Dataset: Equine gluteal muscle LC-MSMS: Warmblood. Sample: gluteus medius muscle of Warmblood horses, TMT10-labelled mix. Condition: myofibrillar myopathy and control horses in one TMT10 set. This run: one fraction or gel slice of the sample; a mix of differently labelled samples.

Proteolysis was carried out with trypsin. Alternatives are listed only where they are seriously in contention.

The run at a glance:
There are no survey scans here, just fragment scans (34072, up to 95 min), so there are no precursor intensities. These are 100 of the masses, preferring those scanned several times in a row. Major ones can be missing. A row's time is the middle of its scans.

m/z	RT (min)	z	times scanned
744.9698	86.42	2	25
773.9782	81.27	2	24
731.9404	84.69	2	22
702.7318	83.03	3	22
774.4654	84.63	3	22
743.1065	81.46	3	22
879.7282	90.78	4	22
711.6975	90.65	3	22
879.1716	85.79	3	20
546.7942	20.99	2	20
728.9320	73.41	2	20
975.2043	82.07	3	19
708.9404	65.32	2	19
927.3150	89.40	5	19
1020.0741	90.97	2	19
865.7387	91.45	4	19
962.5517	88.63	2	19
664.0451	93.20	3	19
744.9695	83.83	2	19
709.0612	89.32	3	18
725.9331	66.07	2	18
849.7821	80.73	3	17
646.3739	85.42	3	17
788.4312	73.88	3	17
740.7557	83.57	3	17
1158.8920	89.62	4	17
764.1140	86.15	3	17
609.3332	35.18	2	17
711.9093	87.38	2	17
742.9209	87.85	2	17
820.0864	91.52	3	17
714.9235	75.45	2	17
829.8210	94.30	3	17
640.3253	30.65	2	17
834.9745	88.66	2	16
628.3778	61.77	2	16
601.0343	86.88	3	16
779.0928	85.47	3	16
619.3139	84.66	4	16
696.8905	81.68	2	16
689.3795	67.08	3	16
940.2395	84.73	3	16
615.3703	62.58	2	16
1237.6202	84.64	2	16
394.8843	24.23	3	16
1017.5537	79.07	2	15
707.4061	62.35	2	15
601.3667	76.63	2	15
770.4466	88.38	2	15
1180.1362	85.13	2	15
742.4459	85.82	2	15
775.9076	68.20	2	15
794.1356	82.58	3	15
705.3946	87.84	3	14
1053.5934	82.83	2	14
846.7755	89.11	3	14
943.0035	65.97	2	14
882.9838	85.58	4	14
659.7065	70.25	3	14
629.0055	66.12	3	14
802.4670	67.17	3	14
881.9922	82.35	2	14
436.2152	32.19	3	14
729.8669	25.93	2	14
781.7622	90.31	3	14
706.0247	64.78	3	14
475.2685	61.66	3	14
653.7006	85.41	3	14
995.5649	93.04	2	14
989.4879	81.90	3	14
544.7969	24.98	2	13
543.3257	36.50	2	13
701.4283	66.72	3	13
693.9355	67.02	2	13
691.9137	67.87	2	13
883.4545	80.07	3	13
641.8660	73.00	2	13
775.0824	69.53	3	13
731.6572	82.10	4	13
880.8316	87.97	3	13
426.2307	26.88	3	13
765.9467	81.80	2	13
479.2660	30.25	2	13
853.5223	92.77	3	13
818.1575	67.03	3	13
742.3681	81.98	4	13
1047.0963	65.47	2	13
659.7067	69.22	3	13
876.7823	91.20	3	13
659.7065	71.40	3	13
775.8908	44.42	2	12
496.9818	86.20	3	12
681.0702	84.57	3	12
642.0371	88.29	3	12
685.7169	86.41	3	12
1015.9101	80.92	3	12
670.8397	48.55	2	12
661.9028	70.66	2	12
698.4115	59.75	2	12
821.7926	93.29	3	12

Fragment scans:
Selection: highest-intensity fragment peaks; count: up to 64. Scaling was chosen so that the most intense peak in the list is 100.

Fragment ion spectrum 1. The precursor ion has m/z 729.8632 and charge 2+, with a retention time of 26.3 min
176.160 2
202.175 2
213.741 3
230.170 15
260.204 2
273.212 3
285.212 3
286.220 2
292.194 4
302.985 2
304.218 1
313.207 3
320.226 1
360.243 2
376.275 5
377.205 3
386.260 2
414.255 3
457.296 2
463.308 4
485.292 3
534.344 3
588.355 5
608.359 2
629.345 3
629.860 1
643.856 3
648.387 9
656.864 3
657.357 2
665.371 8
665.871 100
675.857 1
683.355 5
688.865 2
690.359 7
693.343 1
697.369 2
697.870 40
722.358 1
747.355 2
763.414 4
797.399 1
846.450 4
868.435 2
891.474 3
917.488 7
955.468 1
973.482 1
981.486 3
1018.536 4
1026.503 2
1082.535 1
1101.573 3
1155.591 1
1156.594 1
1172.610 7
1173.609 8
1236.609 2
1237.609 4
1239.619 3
Best match: [TMT6plex]-M[Oxidation]TAM[Oxidation]DNASK[TMT6plex]
ID confidence: probable, 90%
From: ATP synthase subunit gamma (ATP5F1C, A0A3Q2HP00)
Matched peaks:
176.160 2 ?
202.175 2 ?
213.741 3 ?
230.170 15 tag ion
260.204 2 ?
273.212 3 ?
285.212 3 ?
286.220 2 ?
292.194 4 ?
302.985 2 ?
304.218 1 ?
313.207 3 ?
320.226 1 ?
360.243 2 ?
376.275 5 y1+
377.205 3 b1+
386.260 2 ?
414.255 3 b2-CH4SO+
457.296 2 ?
463.308 4 y2+
485.292 3 b3-CH4SO+
534.344 3 y3+
588.355 5 ?
608.359 2 ?
629.345 3 ?
629.860 1 ?
643.856 3 ?
648.387 9 y4+
656.864 3 ?
657.357 2 ?
665.371 8 ?
665.871 100 ?
675.857 1 ?
683.355 5 ?
688.865 2 ?
690.359 7 ?
693.343 1 ?
697.369 2 ?
697.870 40 parent-CH4SO++
722.358 1 ?
747.355 2 b5-CH4SO+
763.414 4 y5+
797.399 1 ?
846.450 4 y6-CH4SO+
868.435 2 ?
891.474 3 ?
917.488 7 y7-CH4SO+
955.468 1 ?
973.482 1 ?
981.486 3 y7+
1018.536 4 y8-CH4SO+
1026.503 2 ?
1082.535 1 y8+
1101.573 3 ?
1155.591 1 ?
1156.594 1 ?
1172.610 7 ?
1173.609 8 ?
1236.609 2 ?
1237.609 4 ?
1239.619 3 ?

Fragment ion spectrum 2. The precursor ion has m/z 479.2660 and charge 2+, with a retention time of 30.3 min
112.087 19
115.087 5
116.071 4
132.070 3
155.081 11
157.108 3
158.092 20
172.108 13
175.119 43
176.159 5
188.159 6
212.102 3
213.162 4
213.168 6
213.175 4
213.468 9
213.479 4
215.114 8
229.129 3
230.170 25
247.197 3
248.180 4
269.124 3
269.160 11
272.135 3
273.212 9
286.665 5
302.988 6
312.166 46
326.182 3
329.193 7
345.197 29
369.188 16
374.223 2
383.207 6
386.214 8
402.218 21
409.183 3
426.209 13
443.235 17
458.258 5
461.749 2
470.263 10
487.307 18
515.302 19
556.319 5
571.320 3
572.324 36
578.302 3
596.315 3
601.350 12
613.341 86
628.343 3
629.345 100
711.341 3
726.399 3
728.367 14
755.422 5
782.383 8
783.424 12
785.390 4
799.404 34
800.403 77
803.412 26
Best match: [TMT6plex]-DGLGGPGR
ID confidence: secure, 99%
From: Immunoglobulin-like and fibronectin type III domain-containing protein 1 (A0A3Q2HDI2)
Matched peaks:
112.087 19 R-NH3 immonium
115.087 5 ?
116.071 4 ?
132.070 3 ?
155.081 11 int GP
157.108 3 y1-H2O+
158.092 20 y1-NH3+
172.108 13 ?
175.119 43 y1+
176.159 5 ?
188.159 6 ?
212.102 3 int GGP
213.162 4 ?
213.168 6 ?
213.175 4 ?
213.468 9 ?
213.479 4 ?
215.114 8 y2-NH3+
229.129 3 ?
230.170 25 tag ion
247.197 3 ?
248.180 4 ?
269.124 3 int GGPG
269.160 11 ?
272.135 3 ?
273.212 9 ?
286.665 5 ?
302.988 6 ?
312.166 46 y3-NH3+
326.182 3 ?
329.193 7 y3+
345.197 29 b1+
369.188 16 y4-NH3+
374.223 2 a2+
383.207 6 ?
386.214 8 y4+
402.218 21 b2+
409.183 3 ?
426.209 13 y5-NH3+
443.235 17 y5+
458.258 5 ?
461.749 2 ?
470.263 10 parent-H2O++
487.307 18 a3+
515.302 19 b3+
556.319 5 y6+
571.320 3 ?
572.324 36 b4+
578.302 3 ?
596.315 3 y7-NH3+
601.350 12 a5+
613.341 86 y7+
628.343 3 ?
629.345 100 b5+
711.341 3 ?
726.399 3 b6+
728.367 14 ?
755.422 5 a7+
782.383 8 ?
783.424 12 b7+
785.390 4 ?
799.404 34 ?
800.403 77 ?
803.412 26 ?

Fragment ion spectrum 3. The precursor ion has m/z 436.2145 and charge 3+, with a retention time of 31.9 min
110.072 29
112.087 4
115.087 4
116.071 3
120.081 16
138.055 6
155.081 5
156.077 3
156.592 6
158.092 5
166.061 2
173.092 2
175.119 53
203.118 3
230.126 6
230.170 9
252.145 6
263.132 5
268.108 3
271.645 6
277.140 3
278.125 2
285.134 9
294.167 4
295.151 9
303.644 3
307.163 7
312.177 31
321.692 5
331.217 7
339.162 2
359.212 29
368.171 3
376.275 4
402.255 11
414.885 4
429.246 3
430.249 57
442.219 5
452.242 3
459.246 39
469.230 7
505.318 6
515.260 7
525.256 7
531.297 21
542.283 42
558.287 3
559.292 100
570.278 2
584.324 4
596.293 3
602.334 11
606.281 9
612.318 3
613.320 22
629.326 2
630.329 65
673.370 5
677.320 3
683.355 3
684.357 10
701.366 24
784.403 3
Best match: [TMT6plex]-EAEAAM[Oxidation]FHR
ID confidence: secure, 99%
From: Pyruvate kinase (PKM, A0A5F5PZ03)
Matched peaks:
110.072 29 H immonium
112.087 4 R-NH3 immonium
115.087 4 ?
116.071 3 ?
120.081 16 F immonium
138.055 6 ?
155.081 5 ?
156.077 3 ?
156.592 6 y2++
158.092 5 y1-NH3+
166.061 2 ?
173.092 2 ?
175.119 53 y1+
203.118 3 ?
230.126 6 y3++
230.170 9 tag ion
252.145 6 ?
263.132 5 ?
268.108 3 ?
271.645 6 y4-CH4SO++
277.140 3 ?
278.125 2 ?
285.134 9 int FH
294.167 4 y2-H2O+
295.151 9 y2-NH3+
303.644 3 y4++
307.163 7 y5-CH4SO++
312.177 31 y2+
321.692 5 ?
331.217 7 a1+
339.162 2 y5++
359.212 29 b1+
368.171 3 ?
376.275 4 ?
402.255 11 a2+
414.885 4 parent-CH4SO+++
429.246 3 ?
430.249 57 b2+
442.219 5 y3-NH3+
452.242 3 ?
459.246 39 y3+
469.230 7 ?
505.318 6 ?
515.260 7 ?
525.256 7 ?
531.297 21 a3+
542.283 42 y4-CH4SO+
558.287 3 ?
559.292 100 b3+
570.278 2 ?
584.324 4 ?
596.293 3 ?
602.334 11 a4+
606.281 9 y4+
612.318 3 b4-H2O+
613.320 22 y5-CH4SO+
629.326 2 ?
630.329 65 b4+
673.370 5 a5+
677.320 3 y5+
683.355 3 b5-H2O+
684.357 10 y6-CH4SO+
701.366 24 b5+
784.403 3 b6-CH4SO+

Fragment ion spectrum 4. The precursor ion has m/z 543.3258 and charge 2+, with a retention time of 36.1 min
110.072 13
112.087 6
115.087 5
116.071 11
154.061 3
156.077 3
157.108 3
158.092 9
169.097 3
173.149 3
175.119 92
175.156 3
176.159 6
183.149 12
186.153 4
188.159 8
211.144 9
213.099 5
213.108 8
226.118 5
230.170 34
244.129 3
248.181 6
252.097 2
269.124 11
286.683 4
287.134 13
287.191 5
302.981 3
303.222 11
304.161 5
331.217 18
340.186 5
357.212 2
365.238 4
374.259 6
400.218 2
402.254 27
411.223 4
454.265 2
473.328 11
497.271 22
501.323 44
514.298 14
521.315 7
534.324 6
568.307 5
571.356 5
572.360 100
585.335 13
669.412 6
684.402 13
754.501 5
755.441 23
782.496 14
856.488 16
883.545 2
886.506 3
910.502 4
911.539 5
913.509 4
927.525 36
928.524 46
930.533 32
Best match: [TMT6plex]-TAVAPIER
ID confidence: secure, 99%
From: ADP/ATP translocase (SLC25A4, A0A9L0R3S6)
Matched peaks:
110.072 13 ?
112.087 6 R-NH3 immonium
115.087 5 ?
116.071 11 ?
154.061 3 ?
156.077 3 ?
157.108 3 y1-H2O+
158.092 9 y1-NH3+
169.097 3 int AP
173.149 3 ?
175.119 92 y1+
175.156 3 ?
176.159 6 ?
183.149 12 int PI-CO
186.153 4 ?
188.159 8 ?
211.144 9 int PI
213.099 5 ?
213.108 8 ?
226.118 5 ?
230.170 34 tag ion
244.129 3 ?
248.181 6 ?
252.097 2 ?
269.124 11 ?
286.683 4 ?
287.134 13 y2-NH3+
287.191 5 ?
302.981 3 ?
303.222 11 a1+
304.161 5 y2+
331.217 18 b1+
340.186 5 int PIE
357.212 2 ?
365.238 4 ?
374.259 6 a2+
400.218 2 y3-NH3+
402.254 27 b2+
411.223 4 int APIE
454.265 2 ?
473.328 11 a3+
497.271 22 y4-NH3+
501.323 44 b3+
514.298 14 y4+
521.315 7 ?
534.324 6 parent-H2O++
568.307 5 y5-NH3+
571.356 5 ?
572.360 100 b4+
585.335 13 y5+
669.412 6 b5+
684.402 13 y6+
754.501 5 a6+
755.441 23 y7+
782.496 14 b6+
856.488 16 ?
883.545 2 a7+
886.506 3 ?
910.502 4 ?
911.539 5 b7+
913.509 4 ?
927.525 36 ?
928.524 46 ?
930.533 32 ?

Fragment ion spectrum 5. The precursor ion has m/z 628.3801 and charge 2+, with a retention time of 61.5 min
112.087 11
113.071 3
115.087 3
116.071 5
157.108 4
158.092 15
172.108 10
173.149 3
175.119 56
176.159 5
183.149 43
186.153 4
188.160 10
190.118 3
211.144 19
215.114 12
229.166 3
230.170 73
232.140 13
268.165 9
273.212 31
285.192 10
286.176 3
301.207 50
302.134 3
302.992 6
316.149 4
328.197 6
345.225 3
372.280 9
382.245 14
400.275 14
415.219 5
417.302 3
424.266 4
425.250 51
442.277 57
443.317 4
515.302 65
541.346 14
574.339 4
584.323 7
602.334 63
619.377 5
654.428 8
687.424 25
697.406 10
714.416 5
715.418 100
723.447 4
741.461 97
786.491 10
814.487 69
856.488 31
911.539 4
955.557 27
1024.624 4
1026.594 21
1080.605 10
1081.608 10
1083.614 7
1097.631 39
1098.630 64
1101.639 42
Best match: [TMT6plex]-AVDSLVPIGR
ID confidence: secure, 99%
From: ATP synthase subunit alpha (ATP5F1A, F6XUJ2)
Matched peaks:
112.087 11 R-NH3 immonium
113.071 3 ?
115.087 3 ?
116.071 5 ?
157.108 4 y1-H2O+
158.092 15 y1-NH3+
172.108 10 ?
173.149 3 ?
175.119 56 y1+
176.159 5 ?
183.149 43 int PI-CO
186.153 4 ?
188.160 10 ?
190.118 3 ?
211.144 19 int PI
215.114 12 y2-NH3+
229.166 3 ?
230.170 73 tag ion
232.140 13 y2+
268.165 9 int PIG
273.212 31 a1+
285.192 10 ?
286.176 3 ?
301.207 50 b1+
302.134 3 int VDS
302.992 6 ?
316.149 4 int DSL
328.197 6 y3-NH3+
345.225 3 y3+
372.280 9 a2+
382.245 14 ?
400.275 14 b2+
415.219 5 int VDSL
417.302 3 ?
424.266 4 y4-H2O+
425.250 51 y4-NH3+
442.277 57 y4+
443.317 4 ?
515.302 65 b3+
541.346 14 y5+
574.339 4 a4+
584.323 7 b4-H2O+
602.334 63 b4+
619.377 5 parent-H2O++
654.428 8 y6+
687.424 25 a5+
697.406 10 b5-H2O+
714.416 5 ?
715.418 100 b5+
723.447 4 y7-H2O+
741.461 97 y7+
786.491 10 a6+
814.487 69 b6+
856.488 31 y8+
911.539 4 b7+
955.557 27 y9+
1024.624 4 b8+
1026.594 21 ?
1080.605 10 ?
1081.608 10 ?
1083.614 7 ?
1097.631 39 ?
1098.630 64 ?
1101.639 42 ?

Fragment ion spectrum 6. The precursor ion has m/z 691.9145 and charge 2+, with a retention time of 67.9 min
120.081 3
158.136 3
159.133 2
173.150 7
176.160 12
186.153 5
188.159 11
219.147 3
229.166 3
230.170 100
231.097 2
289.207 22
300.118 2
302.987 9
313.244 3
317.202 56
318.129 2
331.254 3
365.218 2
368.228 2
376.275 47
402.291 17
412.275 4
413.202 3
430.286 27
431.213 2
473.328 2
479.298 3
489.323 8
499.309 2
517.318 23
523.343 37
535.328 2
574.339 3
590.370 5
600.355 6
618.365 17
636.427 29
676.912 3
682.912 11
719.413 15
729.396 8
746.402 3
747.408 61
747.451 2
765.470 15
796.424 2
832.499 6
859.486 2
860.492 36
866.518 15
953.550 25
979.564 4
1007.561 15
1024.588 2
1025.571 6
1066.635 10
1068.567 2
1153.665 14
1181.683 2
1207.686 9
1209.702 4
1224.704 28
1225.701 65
Best match: [TMT6plex]-SLSTELFK[TMT6plex]
ID confidence: secure, 99%
From: Myosin-1 (MYH1, Q8MJV0) (or a close relative)
Matched peaks:
120.081 3 F immonium
158.136 3 ?
159.133 2 ?
173.150 7 ?
176.160 12 ?
186.153 5 ?
188.159 11 ?
219.147 3 ?
229.166 3 ?
230.170 100 tag ion
231.097 2 int TE
289.207 22 a1+
300.118 2 int STE-H2O
302.987 9 ?
313.244 3 ?
317.202 56 b1+
318.129 2 int STE
331.254 3 ?
365.218 2 ?
368.228 2 ?
376.275 47 y1+
402.291 17 a2+
412.275 4 b2-H2O+
413.202 3 ?
430.286 27 b2+
431.213 2 int LSTE
473.328 2 ?
479.298 3 ?
489.323 8 a3+
499.309 2 b3-H2O+
517.318 23 b3+
523.343 37 y2+
535.328 2 ?
574.339 3 ?
590.370 5 a4+
600.355 6 b4-H2O+
618.365 17 b4+
636.427 29 y3+
676.912 3 ?
682.912 11 parent-H2O++
719.413 15 a5+
729.396 8 b5-H2O+
746.402 3 ?
747.408 61 b5+
747.451 2 ?
765.470 15 y4+
796.424 2 ?
832.499 6 a6+
859.486 2 ?
860.492 36 b6+
866.518 15 y5+
953.550 25 y6+
979.564 4 a7+
1007.561 15 b7+
1024.588 2 ?
1025.571 6 ?
1066.635 10 y7+
1068.567 2 ?
1153.665 14 ?
1181.683 2 ?
1207.686 9 ?
1209.702 4 ?
1224.704 28 ?
1225.701 65 ?

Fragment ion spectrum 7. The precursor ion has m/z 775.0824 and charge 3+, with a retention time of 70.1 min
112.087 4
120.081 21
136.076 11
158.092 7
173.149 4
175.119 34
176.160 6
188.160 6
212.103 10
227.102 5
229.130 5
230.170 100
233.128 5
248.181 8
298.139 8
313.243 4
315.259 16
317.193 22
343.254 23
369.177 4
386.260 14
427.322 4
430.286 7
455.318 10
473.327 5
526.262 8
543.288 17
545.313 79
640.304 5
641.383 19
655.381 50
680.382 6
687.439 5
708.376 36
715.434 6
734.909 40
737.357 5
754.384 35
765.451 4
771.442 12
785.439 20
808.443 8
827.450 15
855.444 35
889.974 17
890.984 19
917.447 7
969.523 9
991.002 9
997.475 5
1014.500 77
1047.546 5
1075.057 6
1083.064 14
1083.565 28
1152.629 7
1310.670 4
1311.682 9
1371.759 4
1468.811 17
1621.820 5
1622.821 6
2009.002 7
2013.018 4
Best match: [TMT6plex]-LSDYFPK[TMT6plex]PYPNPEAAR
ID confidence: secure, 99%
From: Cytochrome c1, heme protein, mitochondrial (CYC1, A0A9L0R7C9)
Matched peaks:
112.087 4 R-NH3 immonium
120.081 21 F immonium
136.076 11 Y immonium
158.092 7 y1-NH3+
173.149 4 ?
175.119 34 y1+
176.160 6 ?
188.160 6 ?
212.103 10 int PN
227.102 5 int PE
229.130 5 y2-NH3+
230.170 100 tag ion
233.128 5 ?
248.181 8 ?
298.139 8 int PEA
313.243 4 ?
315.259 16 a1+
317.193 22 y3+
343.254 23 b1+
369.177 4 int PEAA
386.260 14 ?
427.322 4 int PK[TMT6plex]-CO
430.286 7 b2+
455.318 10 int PK[TMT6plex]
473.327 5 ?
526.262 8 y5-NH3+
543.288 17 y5+
545.313 79 b3+
640.304 5 y6-NH3+
641.383 19 ?
655.381 50 b7++
680.382 6 a4+
687.439 5 ?
708.376 36 b4+
715.434 6 int PK[TMT6plex]PY
734.909 40 y11++
737.357 5 y7-NH3+
754.384 35 y7+
765.451 4 int YFPK[TMT6plex]
771.442 12 ?
785.439 20 b9++
808.443 8 y12++
827.450 15 a5+
855.444 35 b5+
889.974 17 y13++
890.984 19 b11++
917.447 7 y8+
969.523 9 ?
991.002 9 y15++
997.475 5 y9-NH3+
1014.500 77 y9+
1047.546 5 ?
1075.057 6 ?
1083.064 14 ?
1083.565 28 ?
1152.629 7 ?
1310.670 4 ?
1311.682 9 ?
1371.759 4 y10+
1468.811 17 y11+
1621.820 5 ?
1622.821 6 ?
2009.002 7 ?
2013.018 4 ?

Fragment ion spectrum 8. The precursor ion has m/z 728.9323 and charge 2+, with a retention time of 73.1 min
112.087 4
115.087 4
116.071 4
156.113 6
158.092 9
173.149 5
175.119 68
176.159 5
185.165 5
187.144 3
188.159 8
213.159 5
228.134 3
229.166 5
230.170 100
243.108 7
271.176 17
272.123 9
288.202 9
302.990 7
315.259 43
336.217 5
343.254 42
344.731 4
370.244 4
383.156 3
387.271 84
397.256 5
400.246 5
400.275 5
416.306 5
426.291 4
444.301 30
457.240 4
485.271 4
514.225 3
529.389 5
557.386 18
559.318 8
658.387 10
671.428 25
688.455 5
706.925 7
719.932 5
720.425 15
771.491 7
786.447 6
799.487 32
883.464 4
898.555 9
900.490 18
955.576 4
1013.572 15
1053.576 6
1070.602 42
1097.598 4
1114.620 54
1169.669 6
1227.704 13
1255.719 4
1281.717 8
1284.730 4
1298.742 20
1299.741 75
Best match: [TMT6plex]-ITLNQVGDVLR
ID confidence: secure, 99%
From: Myosin light chain 1/3, skeletal muscle isoform (MYL1, F7AX54)
Matched peaks:
112.087 4 R-NH3 immonium
115.087 4 ?
116.071 4 ?
156.113 6 ?
158.092 9 y1-NH3+
173.149 5 ?
175.119 68 y1+
176.159 5 ?
185.165 5 int VL-CO
187.144 3 ?
188.159 8 ?
213.159 5 int VL
228.134 3 int LN
229.166 5 ?
230.170 100 tag ion
243.108 7 int NQ
271.176 17 y2-NH3+
272.123 9 int VGD
288.202 9 y2+
302.990 7 ?
315.259 43 a1+
336.217 5 ?
343.254 42 b1+
344.731 4 ?
370.244 4 y3-NH3+
383.156 3 ?
387.271 84 y3+
397.256 5 ?
400.246 5 ?
400.275 5 ?
416.306 5 a2+
426.291 4 b2-H2O+
444.301 30 b2+
457.240 4 int TLNQ
485.271 4 y4-NH3+
514.225 3 ?
529.389 5 a3+
557.386 18 b3+
559.318 8 y5+
658.387 10 y6+
671.428 25 b4+
688.455 5 ?
706.925 7 ?
719.932 5 parent-H2O++
720.425 15 parent-NH3++
771.491 7 a5+
786.447 6 y7+
799.487 32 b5+
883.464 4 y8-NH3+
898.555 9 b6+
900.490 18 y8+
955.576 4 b7+
1013.572 15 y9+
1053.576 6 b8-NH3+
1070.602 42 b8+
1097.598 4 y10-NH3+
1114.620 54 y10+
1169.669 6 b9+
1227.704 13 ?
1255.719 4 ?
1281.717 8 ?
1284.730 4 ?
1298.742 20 ?
1299.741 75 ?

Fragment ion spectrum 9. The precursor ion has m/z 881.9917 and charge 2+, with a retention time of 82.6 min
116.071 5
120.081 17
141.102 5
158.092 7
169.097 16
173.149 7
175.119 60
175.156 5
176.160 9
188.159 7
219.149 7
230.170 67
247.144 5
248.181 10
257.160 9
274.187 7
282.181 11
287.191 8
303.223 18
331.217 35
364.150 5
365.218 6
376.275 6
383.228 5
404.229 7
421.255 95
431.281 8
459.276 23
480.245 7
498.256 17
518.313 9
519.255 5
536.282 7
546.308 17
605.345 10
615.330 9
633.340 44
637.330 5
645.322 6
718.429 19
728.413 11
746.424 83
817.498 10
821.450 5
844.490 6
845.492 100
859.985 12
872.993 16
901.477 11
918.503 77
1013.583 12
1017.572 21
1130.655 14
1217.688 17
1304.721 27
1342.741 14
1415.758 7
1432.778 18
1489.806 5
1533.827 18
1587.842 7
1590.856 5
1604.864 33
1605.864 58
Best match: [TMT6plex]-TQSSLVPALTDFVR
ID confidence: secure, 99%
From: Protein CutA (A0A9L0RZQ3)
Matched peaks:
116.071 5 ?
120.081 17 F immonium
141.102 5 int PA-CO
158.092 7 y1-NH3+
169.097 16 int PA
173.149 7 ?
175.119 60 y1+
175.156 5 ?
176.160 9 ?
188.159 7 ?
219.149 7 int FV-CO
230.170 67 tag ion
247.144 5 int FV
248.181 10 ?
257.160 9 y2-NH3+
274.187 7 y2+
282.181 11 int PAL
287.191 8 ?
303.223 18 a1+
331.217 35 b1+
364.150 5 int TDF
365.218 6 ?
376.275 6 ?
383.228 5 int PALT
404.229 7 y3-NH3+
421.255 95 y3+
431.281 8 a2+
459.276 23 b2+
480.245 7 ?
498.256 17 int PALTD
518.313 9 a3+
519.255 5 y4-NH3+
536.282 7 y4+
546.308 17 b3+
605.345 10 a4+
615.330 9 b4-H2O+
633.340 44 b4+
637.330 5 y5+
645.322 6 int PALTDF
718.429 19 a5+
728.413 11 b5-H2O+
746.424 83 b5+
817.498 10 a6+
821.450 5 y7+
844.490 6 ?
845.492 100 b6+
859.985 12 ?
872.993 16 parent-H2O++
901.477 11 y8-NH3+
918.503 77 y8+
1013.583 12 b8+
1017.572 21 y9+
1130.655 14 y10+
1217.688 17 y11+
1304.721 27 y12+
1342.741 14 b11+
1415.758 7 y13-NH3+
1432.778 18 y13+
1489.806 5 b12+
1533.827 18 ?
1587.842 7 ?
1590.856 5 ?
1604.864 33 ?
1605.864 58 ?

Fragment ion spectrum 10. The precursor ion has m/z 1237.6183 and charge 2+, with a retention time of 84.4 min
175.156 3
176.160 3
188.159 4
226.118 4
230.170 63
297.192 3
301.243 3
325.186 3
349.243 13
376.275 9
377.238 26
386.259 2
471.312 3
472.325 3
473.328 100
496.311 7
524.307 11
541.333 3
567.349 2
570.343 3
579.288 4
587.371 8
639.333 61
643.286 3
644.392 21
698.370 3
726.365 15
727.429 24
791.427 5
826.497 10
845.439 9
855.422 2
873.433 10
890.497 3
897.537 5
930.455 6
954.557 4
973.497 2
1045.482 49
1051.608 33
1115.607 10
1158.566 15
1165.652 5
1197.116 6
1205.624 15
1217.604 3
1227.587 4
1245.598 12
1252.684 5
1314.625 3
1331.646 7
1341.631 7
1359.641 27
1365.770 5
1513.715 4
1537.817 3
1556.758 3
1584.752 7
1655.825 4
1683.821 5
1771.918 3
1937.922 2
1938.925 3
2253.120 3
Best match: [TMT6plex]-FFDSFGDLSNPGAVM[Oxidation]GNPK[TMT6plex]
ID confidence: secure, 99%
From: Hemoglobin subunit beta (HBB, P02062) (or a close relative)
Matched peaks:
175.156 3 ?
176.160 3 ?
188.159 4 ?
226.118 4 int PGA
230.170 63 tag ion
297.192 3 ?
301.243 3 ?
325.186 3 int PGAV
349.243 13 a1+
376.275 9 y1+
377.238 26 b1+
386.259 2 ?
471.312 3 ?
472.325 3 ?
473.328 100 y2+
496.311 7 a2+
524.307 11 b2+
541.333 3 ?
567.349 2 ?
570.343 3 y3-NH3+
579.288 4 ?
587.371 8 y3+
639.333 61 b3+
643.286 3 ?
644.392 21 y4+
698.370 3 a4+
726.365 15 b4+
727.429 24 y5-CH4SO+
791.427 5 y5+
826.497 10 y6-CH4SO+
845.439 9 a5+
855.422 2 b5-H2O+
873.433 10 b5+
890.497 3 y6+
897.537 5 y7-CH4SO+
930.455 6 b6+
954.557 4 y8-CH4SO+
973.497 2 ?
1045.482 49 b7+
1051.608 33 y9-CH4SO+
1115.607 10 y9+
1158.566 15 b8+
1165.652 5 y10-CH4SO+
1197.116 6 ?
1205.624 15 parent-CH4SO++
1217.604 3 a9+
1227.587 4 b9-H2O+
1245.598 12 b9+
1252.684 5 y11-CH4SO+
1314.625 3 ?
1331.646 7 a10+
1341.631 7 b10-H2O+
1359.641 27 b10+
1365.770 5 y12-CH4SO+
1513.715 4 b12+
1537.817 3 y14-CH4SO+
1556.758 3 a13+
1584.752 7 b13+
1655.825 4 a14+
1683.821 5 b14+
1771.918 3 y16-CH4SO+
1937.922 2 b17-CH4SO+
1938.925 3 b17-CH4SO+ M+1
2253.120 3 ?

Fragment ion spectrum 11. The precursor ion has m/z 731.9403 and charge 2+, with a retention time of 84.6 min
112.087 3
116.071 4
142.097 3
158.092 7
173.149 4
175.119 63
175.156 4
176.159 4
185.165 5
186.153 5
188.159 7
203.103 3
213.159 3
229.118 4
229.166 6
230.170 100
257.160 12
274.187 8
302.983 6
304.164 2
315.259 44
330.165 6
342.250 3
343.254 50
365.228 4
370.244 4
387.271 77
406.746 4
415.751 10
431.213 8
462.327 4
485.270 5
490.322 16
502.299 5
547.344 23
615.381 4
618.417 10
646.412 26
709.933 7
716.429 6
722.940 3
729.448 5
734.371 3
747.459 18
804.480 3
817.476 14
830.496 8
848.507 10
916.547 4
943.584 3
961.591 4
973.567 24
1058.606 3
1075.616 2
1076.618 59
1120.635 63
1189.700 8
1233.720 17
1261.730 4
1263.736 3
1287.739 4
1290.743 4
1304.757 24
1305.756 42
Best match: [TMT6plex]-IFGVTTLDIVR
ID confidence: secure, 99%
From: Malate dehydrogenase (MDH2, F6TYW4)
Matched peaks:
112.087 3 R-NH3 immonium
116.071 4 ?
142.097 3 ?
158.092 7 y1-NH3+
173.149 4 ?
175.119 63 y1+
175.156 4 ?
176.159 4 ?
185.165 5 int IV-CO
186.153 5 ?
188.159 7 ?
203.103 3 int TT
213.159 3 int IV
229.118 4 int LD
229.166 6 ?
230.170 100 tag ion
257.160 12 y2-NH3+
274.187 8 y2+
302.983 6 ?
304.164 2 int FGV
315.259 44 a1+
330.165 6 int TLD
342.250 3 ?
343.254 50 b1+
365.228 4 ?
370.244 4 y3-NH3+
387.271 77 y3+
406.746 4 ?
415.751 10 ?
431.213 8 int TTLD
462.327 4 a2+
485.270 5 y4-NH3+
490.322 16 b2+
502.299 5 y4+
547.344 23 b3+
615.381 4 y5+
618.417 10 a4+
646.412 26 b4+
709.933 7 ?
716.429 6 y6+
722.940 3 parent-H2O++
729.448 5 b5-H2O+
734.371 3 ?
747.459 18 b5+
804.480 3 ?
817.476 14 y7+
830.496 8 b6-H2O+
848.507 10 b6+
916.547 4 y8+
943.584 3 b7-H2O+
961.591 4 b7+
973.567 24 y9+
1058.606 3 b8-H2O+
1075.616 2 ?
1076.618 59 b8+
1120.635 63 y10+
1189.700 8 b9+
1233.720 17 ?
1261.730 4 ?
1263.736 3 ?
1287.739 4 ?
1290.743 4 ?
1304.757 24 ?
1305.756 42 ?

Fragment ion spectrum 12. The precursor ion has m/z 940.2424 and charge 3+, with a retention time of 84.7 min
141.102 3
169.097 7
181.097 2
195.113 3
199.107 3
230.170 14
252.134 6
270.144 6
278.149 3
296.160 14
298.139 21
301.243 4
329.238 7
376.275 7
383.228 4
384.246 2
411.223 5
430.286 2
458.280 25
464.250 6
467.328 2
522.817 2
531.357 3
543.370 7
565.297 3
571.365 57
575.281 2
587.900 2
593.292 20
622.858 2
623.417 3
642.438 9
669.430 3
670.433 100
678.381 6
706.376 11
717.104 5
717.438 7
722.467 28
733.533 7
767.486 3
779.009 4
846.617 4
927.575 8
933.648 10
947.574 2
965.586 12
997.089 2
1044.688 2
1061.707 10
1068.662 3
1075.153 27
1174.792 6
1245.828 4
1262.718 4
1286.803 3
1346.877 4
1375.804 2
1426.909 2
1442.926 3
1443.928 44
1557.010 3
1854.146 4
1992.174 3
Best match: [TMT6plex]-VELVPPTPAEIPTAIQSLK[TMT6plex]K[TMT6plex]
ID confidence: secure, 99%
From: ATP synthase subunit (F7BYD1)
Matched peaks:
141.102 3 int PA-CO
169.097 7 int PA
181.097 2 int PT-H2O
195.113 3 int PP
199.107 3 int PT
230.170 14 tag ion
252.134 6 int TPA-H2O
270.144 6 int TPA
278.149 3 int PPT-H2O
296.160 14 int PPT
298.139 21 int PAE
301.243 4 a1+
329.238 7 b1+
376.275 7 y1+
383.228 4 int IPTA
384.246 2 ?
411.223 5 int PAEI
430.286 2 a2+
458.280 25 b2+
464.250 6 int PPTPA
467.328 2 y4++
522.817 2 ?
531.357 3 y5++
543.370 7 a3+
565.297 3 ?
571.365 57 b3+
575.281 2 ?
587.900 2 y6++
593.292 20 int PPTPAE
622.858 2 ?
623.417 3 y7++
642.438 9 a4+
669.430 3 ?
670.433 100 b4+
678.381 6 ?
706.376 11 ?
717.104 5 ?
717.438 7 ?
722.467 28 y9++
733.533 7 y2+
767.486 3 b5+
779.009 4 y10++
846.617 4 y3+
927.575 8 y13++
933.648 10 y4+
947.574 2 b7-H2O+
965.586 12 b7+
997.089 2 ?
1044.688 2 y5-NH3+
1061.707 10 y5+
1068.662 3 ?
1075.153 27 y16++
1174.792 6 y6+
1245.828 4 y7+
1262.718 4 b10+
1286.803 3 ?
1346.877 4 y8+
1375.804 2 b11+
1426.909 2 y9-NH3+
1442.926 3 ?
1443.928 44 y9+
1557.010 3 y10+
1854.146 4 y13+
1992.174 3 ?

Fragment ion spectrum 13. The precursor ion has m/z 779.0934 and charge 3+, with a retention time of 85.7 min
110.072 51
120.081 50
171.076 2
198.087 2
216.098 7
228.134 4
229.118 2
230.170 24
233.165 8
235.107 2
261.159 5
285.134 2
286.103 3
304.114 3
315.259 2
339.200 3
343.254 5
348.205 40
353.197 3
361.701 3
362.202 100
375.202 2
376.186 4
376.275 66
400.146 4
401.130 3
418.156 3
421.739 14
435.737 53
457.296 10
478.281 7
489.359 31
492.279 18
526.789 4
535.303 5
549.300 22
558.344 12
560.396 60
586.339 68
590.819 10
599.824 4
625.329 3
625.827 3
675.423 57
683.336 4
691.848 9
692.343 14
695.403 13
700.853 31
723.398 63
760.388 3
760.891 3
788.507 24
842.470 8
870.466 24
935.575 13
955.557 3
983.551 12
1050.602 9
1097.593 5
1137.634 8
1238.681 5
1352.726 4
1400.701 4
Best match: [TMT6plex]-LNEHFLNTSDFLDAIK[TMT6plex]
ID confidence: secure, 99%
From: Isocitrate dehydrogenase [NADP] (IDH2, A0A5F5PUT8)
Matched peaks:
110.072 51 H immonium
120.081 50 F immonium
171.076 2 ?
198.087 2 int NT-H2O
216.098 7 int NT
228.134 4 int LN
229.118 2 int LD
230.170 24 tag ion
233.165 8 int FL-CO
235.107 2 ?
261.159 5 int FL
285.134 2 int HF
286.103 3 int TSD-H2O
304.114 3 int TSD
315.259 2 a1+
339.200 3 ?
343.254 5 b1+
348.205 40 ?
353.197 3 b4-H2O++
361.701 3 ?
362.202 100 b4++
375.202 2 int FLN
376.186 4 int DFL
376.275 66 y1+
400.146 4 ?
401.130 3 ?
418.156 3 int NTSD
421.739 14 ?
435.737 53 b5++
457.296 10 b2+
478.281 7 ?
489.359 31 y2+
492.279 18 b6++
526.789 4 ?
535.303 5 ?
549.300 22 b7++
558.344 12 a3+
560.396 60 y3+
586.339 68 b3+
590.819 10 b8-H2O++
599.824 4 b8++
625.329 3 ?
625.827 3 ?
675.423 57 y4+
683.336 4 ?
691.848 9 b10-H2O++
692.343 14 b10-NH3++
695.403 13 a4+
700.853 31 b10++
723.398 63 b4+
760.388 3 ?
760.891 3 ?
788.507 24 y5+
842.470 8 a5+
870.466 24 b5+
935.575 13 y6+
955.557 3 a6+
983.551 12 b6+
1050.602 9 y7+
1097.593 5 b7+
1137.634 8 y8+
1238.681 5 y9+
1352.726 4 y10+
1400.701 4 b10+

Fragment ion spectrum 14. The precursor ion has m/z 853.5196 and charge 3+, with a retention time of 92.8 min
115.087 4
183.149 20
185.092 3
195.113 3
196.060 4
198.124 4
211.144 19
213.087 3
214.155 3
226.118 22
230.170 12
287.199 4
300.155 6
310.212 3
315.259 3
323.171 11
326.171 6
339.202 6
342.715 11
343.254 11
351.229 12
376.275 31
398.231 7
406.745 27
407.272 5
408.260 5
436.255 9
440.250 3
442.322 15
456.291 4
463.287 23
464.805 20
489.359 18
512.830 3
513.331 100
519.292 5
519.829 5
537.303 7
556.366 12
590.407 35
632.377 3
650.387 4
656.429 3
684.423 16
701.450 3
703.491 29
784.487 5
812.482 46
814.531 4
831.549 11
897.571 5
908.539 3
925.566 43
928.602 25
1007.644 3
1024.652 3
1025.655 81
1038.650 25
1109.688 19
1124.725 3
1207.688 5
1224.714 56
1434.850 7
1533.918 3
Best match: [TMT6plex]-LVNQQLLADPLVPPQLTIK[TMT6plex]
ID confidence: secure, 99%
From: NADH-ubiquinone oxidoreductase 75 kDa subunit, mitochondrial (NDUFS1, A0A9L0R454)
Matched peaks:
115.087 4 ?
183.149 20 int PL-CO
185.092 3 int DP-CO
195.113 3 int PP
196.060 4 ?
198.124 4 int PQ-CO
211.144 19 int PL
213.087 3 int DP
214.155 3 ?
226.118 22 int PQ
230.170 12 tag ion
287.199 4 ?
300.155 6 int LAD
310.212 3 int PLV
315.259 3 a1+
323.171 11 int PPQ
326.171 6 int DPL
339.202 6 int PQL
342.715 11 ?
343.254 11 b1+
351.229 12 ?
376.275 31 y1+
398.231 7 ?
406.745 27 ?
407.272 5 y5-H2O++
408.260 5 ?
436.255 9 int PPQL
440.250 3 int PQLT
442.322 15 b2+
456.291 4 y6-NH3++
463.287 23 ?
464.805 20 y6++
489.359 18 y2+
512.830 3 ?
513.331 100 y7++
519.292 5 ?
519.829 5 ?
537.303 7 int PPQLT
556.366 12 b3+
590.407 35 y3+
632.377 3 int PLVPPQ
650.387 4 int PPQLTI
656.429 3 a4+
684.423 16 b4+
701.450 3 ?
703.491 29 y4+
784.487 5 a5+
812.482 46 b5+
814.531 4 ?
831.549 11 y5+
897.571 5 a6+
908.539 3 b6-NH3+
925.566 43 b6+
928.602 25 y6+
1007.644 3 y7-H2O+
1024.652 3 ?
1025.655 81 y7+
1038.650 25 b7+
1109.688 19 b8+
1124.725 3 y8+
1207.688 5 b9-NH3+
1224.714 56 b9+
1434.850 7 b11+
1533.918 3 b12+

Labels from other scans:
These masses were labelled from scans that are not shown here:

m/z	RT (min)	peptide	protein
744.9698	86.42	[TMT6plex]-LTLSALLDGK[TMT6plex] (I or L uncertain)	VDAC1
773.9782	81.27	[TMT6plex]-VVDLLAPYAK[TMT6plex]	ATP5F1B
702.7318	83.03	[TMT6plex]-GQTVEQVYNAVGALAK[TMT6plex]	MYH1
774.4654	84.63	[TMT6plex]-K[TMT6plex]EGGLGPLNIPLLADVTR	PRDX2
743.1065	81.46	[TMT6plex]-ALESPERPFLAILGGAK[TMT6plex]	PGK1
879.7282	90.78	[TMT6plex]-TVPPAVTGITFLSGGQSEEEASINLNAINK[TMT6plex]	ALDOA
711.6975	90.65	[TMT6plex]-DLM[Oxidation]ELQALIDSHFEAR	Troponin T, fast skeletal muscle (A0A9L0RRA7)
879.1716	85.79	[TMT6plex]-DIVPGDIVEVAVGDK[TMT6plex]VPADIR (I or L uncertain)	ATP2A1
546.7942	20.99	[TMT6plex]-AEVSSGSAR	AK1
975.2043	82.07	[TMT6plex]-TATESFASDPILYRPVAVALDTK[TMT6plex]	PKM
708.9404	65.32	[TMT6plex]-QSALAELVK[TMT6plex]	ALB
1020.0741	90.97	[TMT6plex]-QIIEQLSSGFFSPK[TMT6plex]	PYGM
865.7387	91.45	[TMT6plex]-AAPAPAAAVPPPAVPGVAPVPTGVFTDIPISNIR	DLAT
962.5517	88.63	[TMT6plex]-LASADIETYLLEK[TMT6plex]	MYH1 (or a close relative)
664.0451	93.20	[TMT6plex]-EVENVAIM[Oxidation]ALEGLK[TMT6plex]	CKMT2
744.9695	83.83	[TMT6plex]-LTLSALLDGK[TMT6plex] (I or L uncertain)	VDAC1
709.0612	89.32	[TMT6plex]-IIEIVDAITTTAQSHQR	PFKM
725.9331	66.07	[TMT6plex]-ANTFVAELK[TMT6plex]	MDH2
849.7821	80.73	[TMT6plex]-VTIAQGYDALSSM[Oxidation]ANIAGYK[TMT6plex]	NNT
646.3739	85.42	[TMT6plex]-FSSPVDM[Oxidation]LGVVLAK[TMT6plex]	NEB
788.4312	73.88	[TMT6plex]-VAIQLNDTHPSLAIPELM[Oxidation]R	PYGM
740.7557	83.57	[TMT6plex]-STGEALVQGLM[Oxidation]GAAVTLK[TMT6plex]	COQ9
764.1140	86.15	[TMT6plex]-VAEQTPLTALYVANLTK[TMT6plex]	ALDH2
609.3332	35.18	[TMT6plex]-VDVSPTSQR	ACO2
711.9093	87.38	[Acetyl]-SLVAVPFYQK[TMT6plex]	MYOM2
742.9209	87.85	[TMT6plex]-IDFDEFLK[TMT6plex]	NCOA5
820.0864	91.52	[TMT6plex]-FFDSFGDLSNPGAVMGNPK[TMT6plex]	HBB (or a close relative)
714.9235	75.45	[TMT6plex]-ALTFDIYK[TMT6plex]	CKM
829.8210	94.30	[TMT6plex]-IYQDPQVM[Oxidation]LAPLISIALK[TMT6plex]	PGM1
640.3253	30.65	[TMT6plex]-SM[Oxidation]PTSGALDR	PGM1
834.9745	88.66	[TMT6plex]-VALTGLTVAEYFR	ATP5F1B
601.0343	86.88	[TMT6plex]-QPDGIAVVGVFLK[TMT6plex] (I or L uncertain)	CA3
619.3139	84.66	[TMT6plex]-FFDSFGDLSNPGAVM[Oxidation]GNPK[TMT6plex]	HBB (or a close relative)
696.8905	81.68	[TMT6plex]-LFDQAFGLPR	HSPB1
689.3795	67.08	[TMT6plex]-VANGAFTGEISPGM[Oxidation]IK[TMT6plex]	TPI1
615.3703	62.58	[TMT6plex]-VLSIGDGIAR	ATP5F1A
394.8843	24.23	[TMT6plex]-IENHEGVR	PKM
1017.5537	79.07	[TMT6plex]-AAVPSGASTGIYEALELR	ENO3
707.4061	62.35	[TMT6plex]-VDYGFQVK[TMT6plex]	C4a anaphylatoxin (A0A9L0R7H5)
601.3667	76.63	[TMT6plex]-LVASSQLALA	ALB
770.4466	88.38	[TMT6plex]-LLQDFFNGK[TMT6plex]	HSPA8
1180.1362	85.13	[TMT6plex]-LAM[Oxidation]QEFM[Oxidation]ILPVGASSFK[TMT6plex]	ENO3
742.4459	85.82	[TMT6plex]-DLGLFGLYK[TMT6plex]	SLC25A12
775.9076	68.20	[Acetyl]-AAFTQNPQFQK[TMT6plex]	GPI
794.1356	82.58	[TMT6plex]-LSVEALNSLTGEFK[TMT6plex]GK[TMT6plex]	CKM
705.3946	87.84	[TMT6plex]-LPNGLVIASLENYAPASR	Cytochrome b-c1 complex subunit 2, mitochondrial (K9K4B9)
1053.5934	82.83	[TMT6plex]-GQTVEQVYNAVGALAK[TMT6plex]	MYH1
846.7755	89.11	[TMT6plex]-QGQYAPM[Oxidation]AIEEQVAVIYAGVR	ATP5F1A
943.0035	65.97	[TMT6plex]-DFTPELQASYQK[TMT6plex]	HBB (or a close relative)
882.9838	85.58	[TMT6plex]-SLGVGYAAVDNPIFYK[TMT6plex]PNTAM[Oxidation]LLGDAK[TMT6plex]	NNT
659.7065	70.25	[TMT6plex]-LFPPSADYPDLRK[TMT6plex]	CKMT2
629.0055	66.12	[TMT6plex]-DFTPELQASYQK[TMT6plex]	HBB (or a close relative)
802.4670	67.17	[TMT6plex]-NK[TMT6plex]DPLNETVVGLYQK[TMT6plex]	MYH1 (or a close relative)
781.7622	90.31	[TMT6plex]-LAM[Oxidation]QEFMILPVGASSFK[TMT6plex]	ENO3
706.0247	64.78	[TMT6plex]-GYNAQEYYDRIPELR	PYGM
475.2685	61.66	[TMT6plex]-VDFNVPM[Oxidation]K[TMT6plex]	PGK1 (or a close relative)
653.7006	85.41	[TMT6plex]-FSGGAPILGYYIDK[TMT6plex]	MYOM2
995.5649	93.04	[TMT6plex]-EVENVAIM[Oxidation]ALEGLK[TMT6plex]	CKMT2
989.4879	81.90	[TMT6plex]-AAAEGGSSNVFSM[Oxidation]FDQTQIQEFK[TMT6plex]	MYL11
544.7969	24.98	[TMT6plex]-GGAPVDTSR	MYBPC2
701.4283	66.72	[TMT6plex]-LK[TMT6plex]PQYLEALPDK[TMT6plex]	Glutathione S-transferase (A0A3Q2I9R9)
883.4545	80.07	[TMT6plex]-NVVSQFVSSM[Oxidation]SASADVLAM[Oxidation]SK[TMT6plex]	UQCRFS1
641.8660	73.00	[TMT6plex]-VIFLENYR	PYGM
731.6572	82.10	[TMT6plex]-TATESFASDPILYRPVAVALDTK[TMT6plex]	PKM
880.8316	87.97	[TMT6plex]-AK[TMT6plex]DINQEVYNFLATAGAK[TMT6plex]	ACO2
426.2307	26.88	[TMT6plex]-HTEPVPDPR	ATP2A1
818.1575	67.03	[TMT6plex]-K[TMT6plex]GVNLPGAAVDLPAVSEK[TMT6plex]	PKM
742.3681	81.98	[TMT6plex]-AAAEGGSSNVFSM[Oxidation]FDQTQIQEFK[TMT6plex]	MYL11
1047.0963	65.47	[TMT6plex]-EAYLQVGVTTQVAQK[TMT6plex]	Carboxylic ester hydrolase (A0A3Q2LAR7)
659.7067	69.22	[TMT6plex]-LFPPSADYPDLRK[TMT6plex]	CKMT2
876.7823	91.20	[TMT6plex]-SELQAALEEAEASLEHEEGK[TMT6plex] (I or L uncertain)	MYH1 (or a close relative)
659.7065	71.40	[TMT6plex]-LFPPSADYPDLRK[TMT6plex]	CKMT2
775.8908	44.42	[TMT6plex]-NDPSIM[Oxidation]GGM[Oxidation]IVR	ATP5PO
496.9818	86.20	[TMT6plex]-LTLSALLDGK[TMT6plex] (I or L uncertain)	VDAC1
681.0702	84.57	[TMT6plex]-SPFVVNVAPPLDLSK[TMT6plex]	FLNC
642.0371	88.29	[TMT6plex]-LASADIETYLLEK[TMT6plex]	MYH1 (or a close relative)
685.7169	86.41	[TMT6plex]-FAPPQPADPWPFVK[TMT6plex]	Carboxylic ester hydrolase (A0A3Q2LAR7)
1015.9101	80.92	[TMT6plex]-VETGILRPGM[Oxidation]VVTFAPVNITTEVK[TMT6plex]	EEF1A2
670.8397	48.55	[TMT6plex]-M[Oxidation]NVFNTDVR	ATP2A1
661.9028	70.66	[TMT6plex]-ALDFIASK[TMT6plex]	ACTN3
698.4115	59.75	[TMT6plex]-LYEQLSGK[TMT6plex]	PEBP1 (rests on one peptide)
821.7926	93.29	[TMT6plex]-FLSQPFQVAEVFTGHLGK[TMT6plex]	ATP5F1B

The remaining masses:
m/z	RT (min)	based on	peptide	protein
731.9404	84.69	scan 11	[TMT6plex]-IFGVTTLDIVR	MDH2
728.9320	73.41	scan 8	[TMT6plex]-ITLNQVGDVLR	MYL1
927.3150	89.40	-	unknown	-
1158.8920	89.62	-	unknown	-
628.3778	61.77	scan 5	[TMT6plex]-AVDSLVPIGR	ATP5F1A
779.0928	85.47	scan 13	[TMT6plex]-LNEHFLNTSDFLDAIK[TMT6plex]	IDH2
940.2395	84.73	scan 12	[TMT6plex]-VELVPPTPAEIPTAIQSLK[TMT6plex]K[TMT6plex]	ATP synthase subunit (F7BYD1)
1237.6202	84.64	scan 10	[TMT6plex]-FFDSFGDLSNPGAVM[Oxidation]GNPK[TMT6plex]	HBB (or a close relative)
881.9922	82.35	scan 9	[TMT6plex]-TQSSLVPALTDFVR	Protein CutA (A0A9L0RZQ3)
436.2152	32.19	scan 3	[TMT6plex]-EAEAAM[Oxidation]FHR	PKM
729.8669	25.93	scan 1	[TMT6plex]-M[Oxidation]TAM[Oxidation]DNASK[TMT6plex]	ATP5F1C
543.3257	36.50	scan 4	[TMT6plex]-TAVAPIER	SLC25A4
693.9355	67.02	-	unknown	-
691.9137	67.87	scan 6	[TMT6plex]-SLSTELFK[TMT6plex]	MYH1 (or a close relative)
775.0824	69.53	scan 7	[TMT6plex]-LSDYFPK[TMT6plex]PYPNPEAAR	CYC1
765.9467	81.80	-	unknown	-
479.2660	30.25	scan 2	[TMT6plex]-DGLGGPGR	Immunoglobulin-like and fibronectin type III domain-containing protein 1 (A0A3Q2HDI2)
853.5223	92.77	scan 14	[TMT6plex]-LVNQQLLADPLVPPQLTIK[TMT6plex]	NDUFS1

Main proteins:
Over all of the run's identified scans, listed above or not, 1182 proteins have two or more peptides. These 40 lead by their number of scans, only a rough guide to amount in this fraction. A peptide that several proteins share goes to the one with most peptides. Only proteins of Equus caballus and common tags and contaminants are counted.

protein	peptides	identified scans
Titin (TTN, A0A9L0SSX3)	589	1276
Myosin-1 (MYH1, Q8MJV0)	149	1210
Nebulin (NEB, F6U1P4)	252	816
Fructose-bisphosphate aldolase (ALDOA, A0A3Q2L254)	31	626
Alpha-1,4 glucan phosphorylase (PYGM, B9A9U9)	65	558
Beta-enolase (ENO3, F7C959)	29	512
Creatine kinase M-type (CKM, F7BR99)	26	475
Glyceraldehyde-3-phosphate dehydrogenase (GAPDH, A0A9L0SCR2)	16	467
Pyruvate kinase (PKM, A0A5F5PZ03)	34	380
Myoglobin (MB, P68082)	15	359
Calcium-transporting ATPase (ATP2A1, A0A5F5PZQ9)	33	348
Hemoglobin subunit beta (HBB, P02062)	14	318
Phosphoglucomutase-1 (PGM1, F6X8Q2)	35	300
Myomesin 2 (MYOM2, F7AS17)	63	291
ATP synthase subunit beta (ATP5F1B, F6U187)	24	290
Triosephosphate isomerase (TPI1, F6TZS9)	15	283
Myosin-7 (MYH7, Q8MJU9)	81	274
Phosphoglycerate kinase 1 (PGK1, P00559)	22	270
NAD(P) transhydrogenase, mitochondrial (NNT, A0A3Q2HMT7)	43	267
Filamin C (FLNC, A0A3Q2HZB0)	78	266
Hemoglobin subunit alpha (HBA, P01958)	11	261
ATP synthase subunit alpha (ATP5F1A, F6XUJ2)	27	259
Myomesin-1 (MYOM1, A0A9L0SLX0)	56	258
Actin, alpha skeletal muscle (ACTA1, A0A090BWQ4)	19	254
Plectin (PLEC, A0A9L0RSR0)	137	238
Myosin light chain 11 (MYL11, A0A9L0RRT1)	20	234
Glycogen debranching enzyme (AGL, A8BQB4)	53	226
Creatine kinase S-type, mitochondrial (CKMT2, F6X8T2)	13	219
Immunoglobulin-like and fibronectin type III domain-containing protein 1 (A0A3Q2HDI2)	76	212
ATP-dependent 6-phosphofructokinase, muscle type (PFKM, Q867C9)	27	212
Aconitate hydratase, mitochondrial (ACO2, A0A9L0RDF4)	33	206
Albumin (ALB, P35747)	25	203
Myosin-2 (MYH2, Q8MJV1)	36	199
Tropomyosin 2 (TPM2, A0A3Q2H546)	36	192
Carbonic anhydrase 3 (CA3, P07450)	16	190
L-lactate dehydrogenase (LDHA, A0A9L0S7B8)	21	186
Myosin-binding protein C, fast-type (MYBPC2, A0A9L0SFH1)	46	180
Myosin light chain 1/3, skeletal muscle isoform (MYL1, F7AX54)	17	174
Phosphoglycerate mutase (PGAM2, A0A9L0SBP2)	15	171
Glutathione S-transferase (A0A3Q2I9R9)	14	169